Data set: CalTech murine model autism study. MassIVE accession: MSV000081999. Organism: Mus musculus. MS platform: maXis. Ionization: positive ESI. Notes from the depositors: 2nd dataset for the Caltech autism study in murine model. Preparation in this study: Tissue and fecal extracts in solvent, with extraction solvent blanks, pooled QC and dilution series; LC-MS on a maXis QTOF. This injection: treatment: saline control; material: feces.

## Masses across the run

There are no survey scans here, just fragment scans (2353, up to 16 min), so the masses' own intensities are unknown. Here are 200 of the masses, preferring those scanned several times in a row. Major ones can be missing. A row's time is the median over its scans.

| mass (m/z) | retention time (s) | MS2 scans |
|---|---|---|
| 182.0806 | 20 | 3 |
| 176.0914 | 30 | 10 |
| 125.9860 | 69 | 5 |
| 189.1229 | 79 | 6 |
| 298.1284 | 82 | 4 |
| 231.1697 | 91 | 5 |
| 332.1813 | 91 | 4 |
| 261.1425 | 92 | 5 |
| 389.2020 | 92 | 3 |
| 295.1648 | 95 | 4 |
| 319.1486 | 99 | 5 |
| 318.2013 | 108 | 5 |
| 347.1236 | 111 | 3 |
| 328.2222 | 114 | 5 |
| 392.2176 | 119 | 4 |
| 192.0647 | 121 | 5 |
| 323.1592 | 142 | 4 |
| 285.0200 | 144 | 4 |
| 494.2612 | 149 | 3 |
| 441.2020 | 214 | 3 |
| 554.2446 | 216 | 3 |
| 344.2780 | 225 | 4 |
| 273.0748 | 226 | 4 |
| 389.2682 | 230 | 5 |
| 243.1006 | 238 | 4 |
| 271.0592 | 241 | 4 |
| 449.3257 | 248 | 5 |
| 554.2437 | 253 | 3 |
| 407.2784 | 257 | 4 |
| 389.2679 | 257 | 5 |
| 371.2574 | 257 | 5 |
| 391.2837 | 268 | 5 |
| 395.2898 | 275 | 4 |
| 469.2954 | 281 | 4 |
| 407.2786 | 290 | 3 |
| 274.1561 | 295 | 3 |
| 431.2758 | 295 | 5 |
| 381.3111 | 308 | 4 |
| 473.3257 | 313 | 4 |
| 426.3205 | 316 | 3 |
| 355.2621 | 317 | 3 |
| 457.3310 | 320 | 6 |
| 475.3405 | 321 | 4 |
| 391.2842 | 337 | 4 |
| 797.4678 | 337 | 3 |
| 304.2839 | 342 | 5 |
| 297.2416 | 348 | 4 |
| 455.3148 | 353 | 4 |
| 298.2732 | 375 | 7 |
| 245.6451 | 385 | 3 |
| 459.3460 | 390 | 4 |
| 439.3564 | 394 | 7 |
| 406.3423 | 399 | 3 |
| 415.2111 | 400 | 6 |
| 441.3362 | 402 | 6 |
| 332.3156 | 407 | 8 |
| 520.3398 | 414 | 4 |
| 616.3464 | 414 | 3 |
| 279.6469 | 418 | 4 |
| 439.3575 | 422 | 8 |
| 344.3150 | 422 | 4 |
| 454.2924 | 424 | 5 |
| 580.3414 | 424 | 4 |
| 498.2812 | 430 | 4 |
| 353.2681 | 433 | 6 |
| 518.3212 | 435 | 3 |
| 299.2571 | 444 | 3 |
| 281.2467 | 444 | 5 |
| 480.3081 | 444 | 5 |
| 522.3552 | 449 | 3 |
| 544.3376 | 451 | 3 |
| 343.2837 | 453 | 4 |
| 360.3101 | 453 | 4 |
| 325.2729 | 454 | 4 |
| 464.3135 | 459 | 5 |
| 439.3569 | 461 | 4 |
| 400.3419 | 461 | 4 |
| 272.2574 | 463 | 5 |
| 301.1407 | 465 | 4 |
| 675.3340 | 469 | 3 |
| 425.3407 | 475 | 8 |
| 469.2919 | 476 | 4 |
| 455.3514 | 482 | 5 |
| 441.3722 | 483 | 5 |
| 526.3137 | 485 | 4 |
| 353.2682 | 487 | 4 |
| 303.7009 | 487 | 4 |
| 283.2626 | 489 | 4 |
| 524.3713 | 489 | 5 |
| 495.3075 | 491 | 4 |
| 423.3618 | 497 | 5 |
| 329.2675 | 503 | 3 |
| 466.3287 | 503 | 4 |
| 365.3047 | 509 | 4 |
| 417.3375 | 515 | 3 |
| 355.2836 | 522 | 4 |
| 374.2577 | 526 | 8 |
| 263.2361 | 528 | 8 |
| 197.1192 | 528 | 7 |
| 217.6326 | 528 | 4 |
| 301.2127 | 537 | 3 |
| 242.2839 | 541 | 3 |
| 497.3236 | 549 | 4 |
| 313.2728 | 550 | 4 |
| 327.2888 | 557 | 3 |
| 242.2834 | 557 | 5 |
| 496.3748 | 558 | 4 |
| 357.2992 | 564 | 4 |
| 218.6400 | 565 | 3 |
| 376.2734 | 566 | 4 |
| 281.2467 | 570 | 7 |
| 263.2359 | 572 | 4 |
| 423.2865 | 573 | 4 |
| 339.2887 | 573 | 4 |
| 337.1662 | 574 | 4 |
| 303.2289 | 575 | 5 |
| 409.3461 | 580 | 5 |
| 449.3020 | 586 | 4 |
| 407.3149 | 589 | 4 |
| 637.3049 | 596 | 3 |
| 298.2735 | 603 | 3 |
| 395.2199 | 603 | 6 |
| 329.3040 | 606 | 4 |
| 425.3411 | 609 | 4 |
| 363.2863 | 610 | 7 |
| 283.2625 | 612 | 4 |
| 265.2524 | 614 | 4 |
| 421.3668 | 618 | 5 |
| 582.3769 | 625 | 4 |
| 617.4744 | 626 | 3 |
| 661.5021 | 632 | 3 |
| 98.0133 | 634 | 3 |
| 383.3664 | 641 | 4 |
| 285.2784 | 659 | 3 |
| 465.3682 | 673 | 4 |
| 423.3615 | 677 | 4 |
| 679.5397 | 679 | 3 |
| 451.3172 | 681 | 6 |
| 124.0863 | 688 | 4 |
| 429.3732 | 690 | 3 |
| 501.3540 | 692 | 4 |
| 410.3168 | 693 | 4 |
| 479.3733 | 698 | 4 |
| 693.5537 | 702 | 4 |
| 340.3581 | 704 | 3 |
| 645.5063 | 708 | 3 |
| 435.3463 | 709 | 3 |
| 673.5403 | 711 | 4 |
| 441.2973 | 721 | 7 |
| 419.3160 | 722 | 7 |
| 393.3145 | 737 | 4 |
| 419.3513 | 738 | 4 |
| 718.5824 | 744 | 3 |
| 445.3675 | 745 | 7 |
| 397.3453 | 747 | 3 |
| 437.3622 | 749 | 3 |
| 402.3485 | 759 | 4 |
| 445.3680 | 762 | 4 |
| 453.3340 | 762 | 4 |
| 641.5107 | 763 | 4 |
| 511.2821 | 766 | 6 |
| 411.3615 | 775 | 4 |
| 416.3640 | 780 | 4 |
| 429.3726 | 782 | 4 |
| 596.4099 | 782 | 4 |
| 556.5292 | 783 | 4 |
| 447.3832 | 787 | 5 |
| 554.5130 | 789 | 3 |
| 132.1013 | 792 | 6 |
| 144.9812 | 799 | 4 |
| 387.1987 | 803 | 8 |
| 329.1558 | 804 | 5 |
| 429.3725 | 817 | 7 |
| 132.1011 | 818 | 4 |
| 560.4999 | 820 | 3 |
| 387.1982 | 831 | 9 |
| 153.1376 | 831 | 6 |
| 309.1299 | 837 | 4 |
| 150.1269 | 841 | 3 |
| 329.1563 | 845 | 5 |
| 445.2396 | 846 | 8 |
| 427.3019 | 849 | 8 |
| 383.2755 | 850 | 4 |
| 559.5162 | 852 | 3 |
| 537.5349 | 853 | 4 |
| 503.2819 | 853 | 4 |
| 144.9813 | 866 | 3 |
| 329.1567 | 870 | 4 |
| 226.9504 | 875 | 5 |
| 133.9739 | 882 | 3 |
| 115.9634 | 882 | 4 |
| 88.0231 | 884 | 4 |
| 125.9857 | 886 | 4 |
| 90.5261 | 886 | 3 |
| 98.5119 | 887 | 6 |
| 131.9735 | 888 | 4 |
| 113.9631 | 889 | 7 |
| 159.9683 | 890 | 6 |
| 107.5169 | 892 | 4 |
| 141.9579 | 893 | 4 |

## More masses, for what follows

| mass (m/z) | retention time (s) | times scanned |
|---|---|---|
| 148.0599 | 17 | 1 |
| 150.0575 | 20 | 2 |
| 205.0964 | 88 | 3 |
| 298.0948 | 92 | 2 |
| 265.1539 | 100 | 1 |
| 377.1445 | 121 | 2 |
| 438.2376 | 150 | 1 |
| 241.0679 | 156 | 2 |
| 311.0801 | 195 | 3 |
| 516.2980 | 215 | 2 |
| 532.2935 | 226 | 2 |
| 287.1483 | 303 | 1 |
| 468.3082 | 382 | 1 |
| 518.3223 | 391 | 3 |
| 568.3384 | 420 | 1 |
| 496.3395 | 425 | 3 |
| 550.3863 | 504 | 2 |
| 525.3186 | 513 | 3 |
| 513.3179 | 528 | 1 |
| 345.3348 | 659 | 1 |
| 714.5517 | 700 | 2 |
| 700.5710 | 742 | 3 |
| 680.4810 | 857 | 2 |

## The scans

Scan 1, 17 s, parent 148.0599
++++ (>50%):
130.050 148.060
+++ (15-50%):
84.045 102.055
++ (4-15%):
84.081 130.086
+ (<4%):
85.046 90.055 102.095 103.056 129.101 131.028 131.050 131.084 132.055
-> Likely glutamic acid, NC(CCC(=O)O)C(=O)O (C5H9NO4, [M+H]+). Class: Carboxylic acids and derivatives.
Fragment ions: 148.060: precursor | 130.050: C5H8NO3+ | 102.055: C4H8NO2+ | 84.045: C4H6NO+
Ranked candidates for C5H9NO4 [M+H]+: glutamic acid, NC(CCC(=O)O)C(=O)O (90%) | none of these (10%)

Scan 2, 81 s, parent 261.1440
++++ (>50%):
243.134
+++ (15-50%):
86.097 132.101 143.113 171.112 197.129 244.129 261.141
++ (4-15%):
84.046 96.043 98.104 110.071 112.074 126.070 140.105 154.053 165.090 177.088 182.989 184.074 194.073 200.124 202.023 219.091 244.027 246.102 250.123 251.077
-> [M+H]+ of C11H20N2O5; a weak lead is gamma-Glutamylleucine, CC(C)CC(NC(=O)CCC(N)C(=O)O)C(=O)O or something close to it. Class: Carboxylic acids and derivatives.
Fragment ions: 261.141: precursor | 243.134: C11H19N2O4+ | 171.112: C8H15N2O2+ | 165.090: C10H13O2+ | 132.101: C6H14NO2+ | 96.043: C5H6NO+
Ranked candidates for C11H20N2O5 [M+H]+: gamma-Glutamylleucine, CC(C)CC(NC(=O)CCC(N)C(=O)O)C(=O)O (32%) | Glu-Leu, CC(C)CC(NC(=O)C(N)CCC(=O)O)C(=O)O (3%) | none of these (65%)

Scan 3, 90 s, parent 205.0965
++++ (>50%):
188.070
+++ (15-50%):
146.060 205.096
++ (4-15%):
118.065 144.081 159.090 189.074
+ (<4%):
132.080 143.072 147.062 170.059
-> [M+H]+, C11H12N2O2, NC(Cc1c[nH]c2ccccc12)C(=O)O, Tryptophan [level 2] Alternative with the same formula: O=C(O)CNCc1c[nH]c2ccccc12. Class: Organoheterocyclic compounds > Indoles and derivatives.
Fragment ions: 205.096: precursor | 188.070: C11H10NO2+ | 170.059: C11H8NO+ | 159.090: C10H11N2+ | 146.060: C9H8NO+ | 144.081: C10H10N+ | 132.080: C9H10N+ | 118.065: C8H8N+

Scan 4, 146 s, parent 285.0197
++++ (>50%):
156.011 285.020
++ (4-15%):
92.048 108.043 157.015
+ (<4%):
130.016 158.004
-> [M+H]+ of C10H9ClN4O2S: Sulfachloropyridazine, Nc1ccc(S(=O)(=O)Nc2ccc(Cl)nn2)cc1. Class: Benzene and substituted derivatives.
Fragment ions: 285.020: precursor | 156.011: C6H6NO2S+ (piece *S(=O)(=O)c1ccc(N)cc1) | 108.043: C6H6NO+ | 92.048: C6H6N+ (piece *c1ccc(N)cc1)
Ranked candidates for C10H9ClN4O2S [M+H]+: Sulfachloropyridazine, Nc1ccc(S(=O)(=O)Nc2ccc(Cl)nn2)cc1 (91%) | Sulfaclozine, Nc1ccc(S(=O)(=O)Nc2cncc(Cl)n2)cc1 (4%) | none of these (5%)

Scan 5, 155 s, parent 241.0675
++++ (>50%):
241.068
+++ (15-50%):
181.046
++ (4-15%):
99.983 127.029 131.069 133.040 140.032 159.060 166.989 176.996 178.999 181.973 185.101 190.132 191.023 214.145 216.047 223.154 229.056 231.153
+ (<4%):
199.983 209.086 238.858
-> [M+Na]+ of C9H14O6; a weak lead is triacetin, CC(=O)OCC(COC(C)=O)OC(C)=O or something close to it.

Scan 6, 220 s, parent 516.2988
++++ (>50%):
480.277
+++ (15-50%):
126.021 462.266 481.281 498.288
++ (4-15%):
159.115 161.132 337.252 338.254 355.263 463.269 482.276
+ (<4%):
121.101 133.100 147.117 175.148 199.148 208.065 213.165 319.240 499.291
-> [M+H]+ of C26H45NO7S. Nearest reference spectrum taurohyocholic acid, CC(CCC(=O)NCCS(=O)(=O)O)C1CCC2C3C(O)C(O)C4CC(O)CCC4(C)C3CCC12C; the fit is partial, so an isomer is as likely. Compound class: Steroids and steroid derivatives.
Fragment ions: 498.288: C26H44NO6S+ | 480.277: C26H42NO5S+ | 462.266: C26H40NO4S+ | 355.263: C24H35O2+ | 337.252: C24H33O+ | 319.240: C24H31+ | 126.021: C2H8NO3S+

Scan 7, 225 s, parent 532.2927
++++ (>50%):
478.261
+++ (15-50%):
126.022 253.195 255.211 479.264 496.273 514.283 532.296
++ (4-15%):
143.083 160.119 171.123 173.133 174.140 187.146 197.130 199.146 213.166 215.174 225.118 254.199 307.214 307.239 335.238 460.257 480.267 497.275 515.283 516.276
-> [M+H]+ of C26H45NO8S; a weak lead is CC(CC(O)C(=O)NCCS(=O)(=O)O)C1CCC2C3C(O)CC4CC(O)CCC4(C)C3CC(O)C12C or something close to it. Class: Steroids and steroid derivatives.
Fragment ions: 532.296: precursor | 514.283: C26H44NO7S+ | 496.273: C26H42NO6S+ | 478.261: C26H40NO5S+ | 335.238: C21H35OS+ | 253.195: C19H25+ | 213.166: C13H25S+ | 187.146: C14H19+ | 173.133: C13H17+ | 126.022: C2H8NO3S+
Ranked candidates for C26H45NO8S [M+H]+: CC(CC(O)C(=O)NCCS(=O)(=O)O)C1CCC2C3C(O)CC4CC(O)CCC4(C)C3CC(O)C12C (16%) | CC(CC(O)C(=O)NCCS(=O)(=O)O)C1CC(O)C2C3C(O)CC4CC(O)CCC4(C)C3CCC12C (3%) | none of these (81%)

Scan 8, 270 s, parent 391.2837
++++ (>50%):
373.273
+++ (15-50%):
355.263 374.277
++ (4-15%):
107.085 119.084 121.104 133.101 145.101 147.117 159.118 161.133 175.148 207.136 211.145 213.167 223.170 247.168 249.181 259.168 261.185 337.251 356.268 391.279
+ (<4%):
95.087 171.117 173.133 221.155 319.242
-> Level 3: C24H40O5 | [M+H-H2O]+ | cholic acid or isomer | C12CC(O)CCC1(C)C1CC(O)C3(C)C(C(C)CCC(=O)O)CCC3C1C(O)C2. Compound class: Lipids and lipid-like molecules / Steroids and steroid derivatives.
Fragment ions: 373.273: C24H37O3+ | 355.263: C24H35O2+ | 337.251: C24H33O+ | 259.168: C17H23O2+ | 247.168: C16H23O2+ | 207.136: C13H19O2+ | 175.148: C13H19+ | 171.117: C13H15+ | 161.133: C12H17+ | 145.101: C11H13+ | 133.101: C10H13+ | 107.085: C8H11+

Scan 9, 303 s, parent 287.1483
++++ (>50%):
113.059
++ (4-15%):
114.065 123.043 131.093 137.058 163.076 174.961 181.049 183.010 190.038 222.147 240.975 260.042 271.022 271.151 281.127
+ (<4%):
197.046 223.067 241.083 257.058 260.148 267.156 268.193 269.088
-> Tentatively C=C(C)C(=O)OCCOCCOCCOC(=O)C(=C)C (C14H22O6, [M+H]+).
Fragment ions: 123.043: C7H7O2+ | 113.059: C6H9O2+
Ranked candidates for C14H22O6 [M+H]+: C=C(C)C(=O)OCCOCCOCCOC(=O)C(=C)C (66%) | none of these (34%)

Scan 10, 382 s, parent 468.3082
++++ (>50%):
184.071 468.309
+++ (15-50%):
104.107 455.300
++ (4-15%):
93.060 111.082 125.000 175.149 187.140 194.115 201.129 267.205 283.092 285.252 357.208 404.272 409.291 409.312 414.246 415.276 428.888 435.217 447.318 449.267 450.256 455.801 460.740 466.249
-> Level 3: LPC 14:0 | C22H46NO7P | [M+H]+.
Fragment ions: 468.309: precursor | 283.092: C10H20O7P+ | 104.107: C5H14NO+

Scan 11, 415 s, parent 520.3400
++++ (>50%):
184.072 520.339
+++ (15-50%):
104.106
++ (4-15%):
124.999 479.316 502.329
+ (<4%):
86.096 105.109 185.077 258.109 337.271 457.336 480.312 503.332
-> Level 3: LPC 18:2 | C26H50NO7P | [M+H]+.
Fragment ions: 520.339: precursor | 502.329: C26H49NO6P+ | 184.072: C5H15NO4P+ | 124.999: C2H6O4P+ | 104.106: C5H14NO+

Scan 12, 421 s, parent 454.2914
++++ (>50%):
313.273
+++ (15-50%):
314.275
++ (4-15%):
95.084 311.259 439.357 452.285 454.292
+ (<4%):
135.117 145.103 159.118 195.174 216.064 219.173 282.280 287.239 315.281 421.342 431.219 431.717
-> Level 3: LPE 16:0 | C21H44NO7P | [M+H]+.
Fragment ions: 313.273: C19H37O3+ | 95.084: C7H11+

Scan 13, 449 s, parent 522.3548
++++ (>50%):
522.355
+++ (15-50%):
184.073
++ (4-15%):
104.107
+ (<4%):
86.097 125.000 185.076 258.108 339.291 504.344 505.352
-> lysophosphatidylcholine; LPC 18:1; C26H52NO7P; [M+H]+.
Fragment ions: 522.355: precursor | 504.344: C26H51NO6P+ | 184.073: C5H15NO4P+ | 125.000: C2H6O4P+ | 104.107: C5H14NO+

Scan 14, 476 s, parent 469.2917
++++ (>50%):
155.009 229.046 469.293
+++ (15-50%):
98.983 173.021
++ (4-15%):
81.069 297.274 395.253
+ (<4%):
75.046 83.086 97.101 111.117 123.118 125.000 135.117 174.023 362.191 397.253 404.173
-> Lipid LPG O-16:1 (C22H45O8P, [M+H]+); chains and positions are not fixed.
Fragment ions: 469.293: precursor | 395.253: C19H40O6P+ | 229.046: C6H14O7P+ | 173.021: C3H10O6P+ | 155.009: C3H8O5P+ | 98.983: H4O4P+ | 81.069: C6H9+

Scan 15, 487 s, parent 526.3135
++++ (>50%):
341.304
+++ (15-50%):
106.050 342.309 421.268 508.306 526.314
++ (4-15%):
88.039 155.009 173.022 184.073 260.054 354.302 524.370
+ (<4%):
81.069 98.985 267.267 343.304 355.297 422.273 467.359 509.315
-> Lipid LPS 18:0 (C24H48NO9P, [M+H]+); chains and positions are not fixed.
Fragment ions: 526.314: precursor | 421.268: C21H42O6P+ | 341.304: C21H41O3+ | 184.073: C5H15NO4P+ | 106.050: C3H8NO3+ | 88.039: C3H6NO2+

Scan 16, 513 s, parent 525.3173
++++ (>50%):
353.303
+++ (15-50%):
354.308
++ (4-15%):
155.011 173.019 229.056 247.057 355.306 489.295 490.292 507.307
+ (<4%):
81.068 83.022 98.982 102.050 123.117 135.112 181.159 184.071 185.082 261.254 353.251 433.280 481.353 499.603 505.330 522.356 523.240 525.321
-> A weak lead: LPG 19:1, C25H49O9P, [M+H]+.
Fragment ions: 525.321: precursor | 507.307: C25H48O8P+ | 489.295: C25H46O7P+ | 353.303: C22H41O3+ | 247.057: C6H16O8P+ | 173.019: C3H10O6P+

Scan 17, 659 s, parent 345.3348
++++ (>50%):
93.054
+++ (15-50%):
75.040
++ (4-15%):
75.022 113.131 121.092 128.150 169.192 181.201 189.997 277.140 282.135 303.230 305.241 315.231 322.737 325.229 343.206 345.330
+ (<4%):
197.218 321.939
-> A weak lead: MG O-18:0, C21H44O3, [M+H]+.
Fragment ions: 93.054: C3H9O3+

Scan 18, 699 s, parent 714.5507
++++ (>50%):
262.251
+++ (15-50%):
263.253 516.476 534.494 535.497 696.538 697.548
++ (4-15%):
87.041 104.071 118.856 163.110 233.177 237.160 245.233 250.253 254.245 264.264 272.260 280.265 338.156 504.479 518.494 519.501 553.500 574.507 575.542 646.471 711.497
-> A weak lead: HexCer 34:2;O3, C40H75NO9, [M+H]+.
Fragment ions: 697.548: C40H75NO8+• | 696.538: C40H74NO8+ | 516.476: C34H62NO2+ | 262.251: C18H32N+ | 250.253: C17H32N+ | 163.110: C11H15O+

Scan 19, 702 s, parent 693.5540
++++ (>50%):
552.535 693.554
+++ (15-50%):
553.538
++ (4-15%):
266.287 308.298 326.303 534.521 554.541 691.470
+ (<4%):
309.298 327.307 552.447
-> Lipid PE-Cer 35:0;O3 (C37H77N2O7P, [M+H]+); chains and positions are not fixed.
Fragment ions: 693.554: precursor | 552.535: C35H70NO3+ | 534.521: C35H68NO2+ | 326.303: C20H40NO2+

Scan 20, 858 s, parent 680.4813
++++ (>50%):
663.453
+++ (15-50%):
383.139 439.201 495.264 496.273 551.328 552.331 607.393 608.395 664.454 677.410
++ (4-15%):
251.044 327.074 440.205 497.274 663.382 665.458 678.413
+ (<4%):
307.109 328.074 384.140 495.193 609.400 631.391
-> Tris(2,4-di-tert-butylphenyl)phosphate, CC(C)(C)c1ccc(OP(=O)(Oc2ccc(C(C)(C)C)cc2C(C)(C)C)Oc2ccc(C(C)(C)C)cc2C(C)(C)C)c(C(C)(C)C)c1 or a close isomer (C42H63O4P, [M+NH4]+). Class: Organic phosphoric acids and derivatives.
Fragment ions: 663.453: C42H64O4P+ | 608.395: C38H57O4P+• | 551.328: C34H48O4P+ | 496.273: C30H41O4P+• | 495.264: C30H40O4P+ | 439.201: C26H32O4P+ | 383.139: C22H24O4P+
Ranked candidates for C42H63O4P [M+NH4]+: Tris(2,4-di-tert-butylphenyl)phosphate, CC(C)(C)c1ccc(OP(=O)(Oc2ccc(C(C)(C)C)cc2C(C)(C)C)Oc2ccc(C(C)(C)C)cc2C(C)(C)C)c(C(C)(C)C)c1 (41%) | none of these (59%)

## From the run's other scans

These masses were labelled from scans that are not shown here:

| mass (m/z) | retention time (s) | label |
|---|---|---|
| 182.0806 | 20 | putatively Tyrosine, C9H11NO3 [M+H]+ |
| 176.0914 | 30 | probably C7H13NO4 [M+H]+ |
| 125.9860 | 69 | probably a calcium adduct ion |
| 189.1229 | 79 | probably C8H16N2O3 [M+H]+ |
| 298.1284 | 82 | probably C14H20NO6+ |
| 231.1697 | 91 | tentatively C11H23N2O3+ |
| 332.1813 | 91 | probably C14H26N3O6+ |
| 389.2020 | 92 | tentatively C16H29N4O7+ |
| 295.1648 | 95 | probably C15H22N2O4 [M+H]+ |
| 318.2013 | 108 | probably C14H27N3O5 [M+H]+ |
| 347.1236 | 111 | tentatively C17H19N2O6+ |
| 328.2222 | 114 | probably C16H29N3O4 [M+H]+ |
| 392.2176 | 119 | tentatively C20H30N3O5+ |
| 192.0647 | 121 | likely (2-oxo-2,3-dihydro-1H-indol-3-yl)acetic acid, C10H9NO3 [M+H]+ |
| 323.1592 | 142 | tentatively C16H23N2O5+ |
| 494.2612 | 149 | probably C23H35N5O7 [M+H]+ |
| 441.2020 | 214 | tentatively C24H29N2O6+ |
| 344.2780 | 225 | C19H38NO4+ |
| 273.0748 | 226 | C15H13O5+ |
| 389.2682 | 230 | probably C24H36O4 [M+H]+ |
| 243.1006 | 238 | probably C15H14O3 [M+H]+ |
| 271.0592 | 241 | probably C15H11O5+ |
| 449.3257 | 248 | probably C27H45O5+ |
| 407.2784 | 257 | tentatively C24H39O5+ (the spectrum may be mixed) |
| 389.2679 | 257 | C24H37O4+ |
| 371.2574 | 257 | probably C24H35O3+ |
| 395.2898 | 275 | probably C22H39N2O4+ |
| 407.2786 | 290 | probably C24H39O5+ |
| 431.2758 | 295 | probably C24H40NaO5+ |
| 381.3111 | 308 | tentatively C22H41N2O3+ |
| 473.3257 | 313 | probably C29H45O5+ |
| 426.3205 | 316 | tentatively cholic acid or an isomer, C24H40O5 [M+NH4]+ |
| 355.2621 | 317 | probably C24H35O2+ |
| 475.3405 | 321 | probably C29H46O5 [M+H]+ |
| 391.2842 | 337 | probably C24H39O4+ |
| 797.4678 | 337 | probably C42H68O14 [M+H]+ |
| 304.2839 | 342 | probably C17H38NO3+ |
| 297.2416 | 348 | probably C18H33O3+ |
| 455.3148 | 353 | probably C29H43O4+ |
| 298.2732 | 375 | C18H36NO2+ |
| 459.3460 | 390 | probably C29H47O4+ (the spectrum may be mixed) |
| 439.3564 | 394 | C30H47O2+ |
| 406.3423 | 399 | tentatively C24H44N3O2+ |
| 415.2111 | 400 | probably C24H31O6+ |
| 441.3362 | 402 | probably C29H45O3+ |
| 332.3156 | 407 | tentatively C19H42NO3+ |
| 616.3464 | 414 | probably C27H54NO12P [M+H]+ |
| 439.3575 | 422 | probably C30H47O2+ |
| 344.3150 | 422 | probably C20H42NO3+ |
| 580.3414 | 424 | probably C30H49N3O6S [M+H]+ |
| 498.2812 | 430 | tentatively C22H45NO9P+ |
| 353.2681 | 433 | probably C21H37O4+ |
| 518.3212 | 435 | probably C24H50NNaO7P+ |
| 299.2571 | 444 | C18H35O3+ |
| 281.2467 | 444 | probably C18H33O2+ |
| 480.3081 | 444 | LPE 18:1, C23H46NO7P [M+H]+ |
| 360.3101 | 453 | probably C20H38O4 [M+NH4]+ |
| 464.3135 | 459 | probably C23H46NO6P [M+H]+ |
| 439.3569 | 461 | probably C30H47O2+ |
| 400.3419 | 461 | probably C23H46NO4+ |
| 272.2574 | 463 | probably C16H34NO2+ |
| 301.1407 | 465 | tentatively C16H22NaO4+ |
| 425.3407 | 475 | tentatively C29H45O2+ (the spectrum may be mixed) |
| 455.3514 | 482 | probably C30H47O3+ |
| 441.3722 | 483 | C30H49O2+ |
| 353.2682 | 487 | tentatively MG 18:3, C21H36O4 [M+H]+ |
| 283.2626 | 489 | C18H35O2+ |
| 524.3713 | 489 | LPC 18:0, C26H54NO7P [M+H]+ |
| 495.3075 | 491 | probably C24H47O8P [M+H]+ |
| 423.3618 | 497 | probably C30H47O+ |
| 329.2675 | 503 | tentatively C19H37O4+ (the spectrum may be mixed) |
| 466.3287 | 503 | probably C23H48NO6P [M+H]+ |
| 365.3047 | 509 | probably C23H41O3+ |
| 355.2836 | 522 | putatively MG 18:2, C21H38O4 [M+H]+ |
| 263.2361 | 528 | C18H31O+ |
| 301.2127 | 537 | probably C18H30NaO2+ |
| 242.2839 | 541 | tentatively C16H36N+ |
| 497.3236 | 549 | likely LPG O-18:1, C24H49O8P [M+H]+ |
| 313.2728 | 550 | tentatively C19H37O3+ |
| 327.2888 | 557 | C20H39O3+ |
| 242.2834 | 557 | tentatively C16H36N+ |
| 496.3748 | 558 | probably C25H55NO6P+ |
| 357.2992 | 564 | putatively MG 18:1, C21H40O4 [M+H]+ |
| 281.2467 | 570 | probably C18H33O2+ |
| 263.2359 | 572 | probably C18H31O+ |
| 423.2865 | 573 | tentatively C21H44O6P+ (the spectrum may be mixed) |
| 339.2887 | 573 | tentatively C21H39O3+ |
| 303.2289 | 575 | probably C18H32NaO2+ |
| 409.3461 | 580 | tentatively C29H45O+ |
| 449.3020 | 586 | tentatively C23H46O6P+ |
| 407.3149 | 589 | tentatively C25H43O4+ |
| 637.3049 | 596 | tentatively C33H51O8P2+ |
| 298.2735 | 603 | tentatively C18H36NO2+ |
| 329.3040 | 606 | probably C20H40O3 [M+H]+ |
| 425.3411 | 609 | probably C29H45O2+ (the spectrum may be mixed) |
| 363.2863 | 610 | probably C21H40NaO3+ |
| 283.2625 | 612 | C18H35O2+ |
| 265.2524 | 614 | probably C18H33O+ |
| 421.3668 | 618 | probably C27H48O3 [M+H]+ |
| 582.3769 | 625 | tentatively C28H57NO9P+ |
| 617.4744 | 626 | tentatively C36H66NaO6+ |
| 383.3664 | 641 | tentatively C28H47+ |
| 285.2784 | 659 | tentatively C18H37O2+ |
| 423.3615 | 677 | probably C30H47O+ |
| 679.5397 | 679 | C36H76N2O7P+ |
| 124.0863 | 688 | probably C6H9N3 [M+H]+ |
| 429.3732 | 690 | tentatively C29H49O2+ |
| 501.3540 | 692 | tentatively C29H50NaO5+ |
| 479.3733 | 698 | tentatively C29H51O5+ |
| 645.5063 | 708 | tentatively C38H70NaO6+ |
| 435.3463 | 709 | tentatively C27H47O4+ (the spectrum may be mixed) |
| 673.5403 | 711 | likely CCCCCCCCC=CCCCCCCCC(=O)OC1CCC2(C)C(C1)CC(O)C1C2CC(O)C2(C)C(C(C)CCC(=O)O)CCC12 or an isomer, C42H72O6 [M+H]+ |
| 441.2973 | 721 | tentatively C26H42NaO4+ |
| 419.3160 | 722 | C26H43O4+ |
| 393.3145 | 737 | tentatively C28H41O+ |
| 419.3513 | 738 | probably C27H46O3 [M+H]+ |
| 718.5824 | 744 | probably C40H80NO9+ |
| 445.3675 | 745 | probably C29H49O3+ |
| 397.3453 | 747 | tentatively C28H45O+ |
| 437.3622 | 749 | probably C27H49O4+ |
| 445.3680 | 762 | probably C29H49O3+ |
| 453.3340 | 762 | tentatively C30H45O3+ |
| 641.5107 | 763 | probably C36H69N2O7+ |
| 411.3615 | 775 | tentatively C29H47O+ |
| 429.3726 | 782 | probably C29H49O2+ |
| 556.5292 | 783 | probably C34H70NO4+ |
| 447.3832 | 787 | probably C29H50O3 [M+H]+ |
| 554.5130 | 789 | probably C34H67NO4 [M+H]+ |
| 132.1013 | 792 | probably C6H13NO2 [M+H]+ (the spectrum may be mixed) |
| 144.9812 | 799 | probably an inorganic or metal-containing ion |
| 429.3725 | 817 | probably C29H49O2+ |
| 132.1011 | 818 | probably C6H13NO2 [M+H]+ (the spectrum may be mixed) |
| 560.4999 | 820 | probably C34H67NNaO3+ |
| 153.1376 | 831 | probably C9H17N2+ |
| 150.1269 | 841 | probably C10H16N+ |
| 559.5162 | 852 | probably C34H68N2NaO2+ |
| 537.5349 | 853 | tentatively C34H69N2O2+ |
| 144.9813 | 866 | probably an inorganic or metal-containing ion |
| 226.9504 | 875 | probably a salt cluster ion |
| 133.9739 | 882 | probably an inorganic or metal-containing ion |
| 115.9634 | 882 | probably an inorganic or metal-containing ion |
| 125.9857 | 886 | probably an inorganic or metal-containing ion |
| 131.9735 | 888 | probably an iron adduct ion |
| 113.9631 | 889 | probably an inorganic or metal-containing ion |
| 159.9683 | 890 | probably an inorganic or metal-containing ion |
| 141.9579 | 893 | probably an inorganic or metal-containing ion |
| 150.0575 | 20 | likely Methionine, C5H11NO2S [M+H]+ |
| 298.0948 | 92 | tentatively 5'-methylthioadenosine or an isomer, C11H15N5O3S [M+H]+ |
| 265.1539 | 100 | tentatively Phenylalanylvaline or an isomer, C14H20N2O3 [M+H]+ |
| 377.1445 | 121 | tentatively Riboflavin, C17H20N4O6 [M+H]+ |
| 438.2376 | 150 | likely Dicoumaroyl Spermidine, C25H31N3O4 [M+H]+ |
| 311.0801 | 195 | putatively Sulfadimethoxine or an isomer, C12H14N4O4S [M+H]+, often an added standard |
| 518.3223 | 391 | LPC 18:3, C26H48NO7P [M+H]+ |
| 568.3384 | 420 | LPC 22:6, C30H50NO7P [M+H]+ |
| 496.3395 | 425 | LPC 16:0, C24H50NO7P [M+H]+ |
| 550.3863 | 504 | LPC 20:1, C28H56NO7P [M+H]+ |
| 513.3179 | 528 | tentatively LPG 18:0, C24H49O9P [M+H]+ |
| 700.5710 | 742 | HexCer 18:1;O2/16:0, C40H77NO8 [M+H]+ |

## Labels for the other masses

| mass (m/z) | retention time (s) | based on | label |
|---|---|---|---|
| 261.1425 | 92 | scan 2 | tentatively gamma-Glutamylleucine or an isomer, C11H20N2O5 [M+H]+ |
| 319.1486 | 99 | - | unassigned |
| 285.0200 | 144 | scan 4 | Sulfachloropyridazine, C10H9ClN4O2S [M+H]+, often an added standard |
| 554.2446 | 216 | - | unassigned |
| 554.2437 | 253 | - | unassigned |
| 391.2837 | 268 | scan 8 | tentatively cholic acid or an isomer, C24H40O5 [M+H-H2O]+ |
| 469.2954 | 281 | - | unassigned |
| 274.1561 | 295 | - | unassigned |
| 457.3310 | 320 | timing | probably [M+H-H2O]+ of the molecule that gives 475.3405 (C29H46O5) |
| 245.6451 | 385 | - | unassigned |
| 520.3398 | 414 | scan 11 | LPC 18:2, C26H50NO7P [M+H]+ |
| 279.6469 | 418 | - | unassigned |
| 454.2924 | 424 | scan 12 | LPE 16:0, C21H44NO7P [M+H]+ |
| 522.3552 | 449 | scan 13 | LPC 18:1, C26H52NO7P [M+H]+ |
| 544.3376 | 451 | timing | probably [M+Na]+ of the molecule that gives 522.3552 (LPC 18:1) |
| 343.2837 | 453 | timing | probably [M+H]+ of the molecule that gives 360.3101 (C20H38O4) |
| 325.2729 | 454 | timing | probably [M+H-H2O]+ of the molecule that gives 360.3101 (C20H38O4) |
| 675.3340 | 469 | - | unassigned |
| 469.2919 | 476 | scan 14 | LPG O-16:1, C22H45O8P [M+H]+ |
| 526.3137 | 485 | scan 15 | LPS 18:0, C24H48NO9P [M+H]+ |
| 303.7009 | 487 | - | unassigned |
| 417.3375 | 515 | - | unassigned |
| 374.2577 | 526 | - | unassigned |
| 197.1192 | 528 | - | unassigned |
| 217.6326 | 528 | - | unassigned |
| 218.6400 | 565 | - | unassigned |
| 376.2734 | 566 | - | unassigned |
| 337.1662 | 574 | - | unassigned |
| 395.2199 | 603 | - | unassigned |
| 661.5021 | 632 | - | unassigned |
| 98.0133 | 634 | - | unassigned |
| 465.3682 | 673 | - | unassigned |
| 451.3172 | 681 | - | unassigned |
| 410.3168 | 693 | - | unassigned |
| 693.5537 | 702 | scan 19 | PE-Cer 35:0;O3, C37H77N2O7P [M+H]+ |
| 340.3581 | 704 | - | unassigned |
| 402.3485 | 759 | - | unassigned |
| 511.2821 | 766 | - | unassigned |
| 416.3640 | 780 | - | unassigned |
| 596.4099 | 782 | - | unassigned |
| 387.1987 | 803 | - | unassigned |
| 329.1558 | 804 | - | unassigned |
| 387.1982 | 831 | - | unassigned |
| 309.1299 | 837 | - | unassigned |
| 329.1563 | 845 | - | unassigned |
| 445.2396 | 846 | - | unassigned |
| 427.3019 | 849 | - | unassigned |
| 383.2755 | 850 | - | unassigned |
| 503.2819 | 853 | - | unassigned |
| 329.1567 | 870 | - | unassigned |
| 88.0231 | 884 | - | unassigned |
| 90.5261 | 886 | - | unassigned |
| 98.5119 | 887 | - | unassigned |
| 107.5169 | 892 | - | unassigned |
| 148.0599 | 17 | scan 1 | likely glutamic acid, C5H9NO4 [M+H]+ |
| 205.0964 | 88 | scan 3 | putatively Tryptophan or an isomer, C11H12N2O2 [M+H]+ |
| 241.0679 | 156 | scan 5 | tentatively triacetin or an isomer, C9H14O6 [M+Na]+ |
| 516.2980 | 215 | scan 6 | tentatively taurohyocholic acid or an isomer, C26H45NO7S [M+H]+ |
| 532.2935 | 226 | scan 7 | tentatively CC(CC(O)C(=O)NCCS(=O)(=O)O)C1CCC2C3C(O)CC4CC(O)CCC4(C)C3CC(O)C12C or an isomer, C26H45NO8S [M+H]+ |
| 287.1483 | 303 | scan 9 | tentatively C=C(C)C(=O)OCCOCCOCCOC(=O)C(=C)C, C14H22O6 [M+H]+, usually a lab contaminant |
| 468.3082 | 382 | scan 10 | LPC 14:0, C22H46NO7P [M+H]+ |
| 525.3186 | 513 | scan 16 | tentatively LPG 19:1, C25H49O9P [M+H]+ |
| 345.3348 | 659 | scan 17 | tentatively MG O-18:0, C21H44O3 [M+H]+ |
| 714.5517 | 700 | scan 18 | tentatively HexCer 34:2;O3, C40H75NO9 [M+H]+ |
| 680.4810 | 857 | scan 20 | Tris(2,4-di-tert-butylphenyl)phosphate or an isomer, C42H63O4P [M+NH4]+, usually a lab contaminant |

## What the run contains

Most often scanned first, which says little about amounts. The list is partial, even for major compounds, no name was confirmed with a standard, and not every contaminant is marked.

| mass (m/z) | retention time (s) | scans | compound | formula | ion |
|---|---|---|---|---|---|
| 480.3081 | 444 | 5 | LPE 18:1 | C23H46NO7P | [M+H]+ |
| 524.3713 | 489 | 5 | LPC 18:0 | C26H54NO7P | [M+H]+ |
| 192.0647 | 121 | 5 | likely (2-oxo-2,3-dihydro-1H-indol-3-yl)acetic acid | C10H9NO3 | [M+H]+ |
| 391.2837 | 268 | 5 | tentatively cholic acid or an isomer | C24H40O5 | [M+H-H2O]+ |
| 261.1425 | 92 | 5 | tentatively gamma-Glutamylleucine or an isomer | C11H20N2O5 | [M+H]+ |
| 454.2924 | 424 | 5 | LPE 16:0 | C21H44NO7P | [M+H]+ |
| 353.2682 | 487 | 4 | tentatively MG 18:3 | C21H36O4 | [M+H]+ |
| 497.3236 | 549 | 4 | likely LPG O-18:1 | C24H49O8P | [M+H]+ |
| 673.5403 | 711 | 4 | likely CCCCCCCCC=CCCCCCCCC(=O)OC1CCC2(C)C(C1)CC(O)C1C2CC(O)C2(C)C(C(C)CCC(=O)O)CCC12 or an isomer | C42H72O6 | [M+H]+ |
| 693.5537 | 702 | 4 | PE-Cer 35:0;O3 | C37H77N2O7P | [M+H]+ |
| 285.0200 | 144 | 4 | Sulfachloropyridazine, often an added standard | C10H9ClN4O2S | [M+H]+ |
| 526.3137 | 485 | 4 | LPS 18:0 | C24H48NO9P | [M+H]+ |
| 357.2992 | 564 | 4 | putatively MG 18:1 | C21H40O4 | [M+H]+ |
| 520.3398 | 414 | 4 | LPC 18:2 | C26H50NO7P | [M+H]+ |
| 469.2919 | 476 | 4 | LPG O-16:1 | C22H45O8P | [M+H]+ |
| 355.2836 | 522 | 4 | putatively MG 18:2 | C21H38O4 | [M+H]+ |
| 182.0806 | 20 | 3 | putatively Tyrosine | C9H11NO3 | [M+H]+ |
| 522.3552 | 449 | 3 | LPC 18:1 | C26H52NO7P | [M+H]+ |
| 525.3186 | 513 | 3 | tentatively LPG 19:1 | C25H49O9P | [M+H]+ |
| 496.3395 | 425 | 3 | LPC 16:0 | C24H50NO7P | [M+H]+ |
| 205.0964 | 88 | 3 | putatively Tryptophan or an isomer | C11H12N2O2 | [M+H]+ |
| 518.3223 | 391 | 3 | LPC 18:3 | C26H48NO7P | [M+H]+ |
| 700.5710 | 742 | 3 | HexCer 18:1;O2/16:0 | C40H77NO8 | [M+H]+ |
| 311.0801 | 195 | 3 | putatively Sulfadimethoxine or an isomer, often an added standard | C12H14N4O4S | [M+H]+ |
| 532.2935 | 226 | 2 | tentatively CC(CC(O)C(=O)NCCS(=O)(=O)O)C1CCC2C3C(O)CC4CC(O)CCC4(C)C3CC(O)C12C or an isomer | C26H45NO8S | [M+H]+ |
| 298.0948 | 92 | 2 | tentatively 5'-methylthioadenosine or an isomer | C11H15N5O3S | [M+H]+ |
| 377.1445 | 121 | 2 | tentatively Riboflavin | C17H20N4O6 | [M+H]+ |
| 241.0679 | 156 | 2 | tentatively triacetin or an isomer | C9H14O6 | [M+Na]+ |
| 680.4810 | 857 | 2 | Tris(2,4-di-tert-butylphenyl)phosphate or an isomer, usually a lab contaminant | C42H63O4P | [M+NH4]+ |
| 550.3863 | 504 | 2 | LPC 20:1 | C28H56NO7P | [M+H]+ |
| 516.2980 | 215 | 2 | tentatively taurohyocholic acid or an isomer | C26H45NO7S | [M+H]+ |
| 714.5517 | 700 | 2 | tentatively HexCer 34:2;O3 | C40H75NO9 | [M+H]+ |
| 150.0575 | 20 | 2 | likely Methionine | C5H11NO2S | [M+H]+ |
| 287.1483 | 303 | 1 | tentatively C=C(C)C(=O)OCCOCCOCCOC(=O)C(=C)C, usually a lab contaminant | C14H22O6 | [M+H]+ |
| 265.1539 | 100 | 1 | tentatively Phenylalanylvaline or an isomer | C14H20N2O3 | [M+H]+ |
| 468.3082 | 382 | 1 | LPC 14:0 | C22H46NO7P | [M+H]+ |
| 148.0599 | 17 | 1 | likely glutamic acid | C5H9NO4 | [M+H]+ |
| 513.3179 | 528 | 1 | tentatively LPG 18:0 | C24H49O9P | [M+H]+ |
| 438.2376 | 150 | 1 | likely Dicoumaroyl Spermidine | C25H31N3O4 | [M+H]+ |
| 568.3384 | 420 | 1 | LPC 22:6 | C30H50NO7P | [M+H]+ |
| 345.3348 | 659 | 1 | tentatively MG O-18:0 | C21H44O3 | [M+H]+ |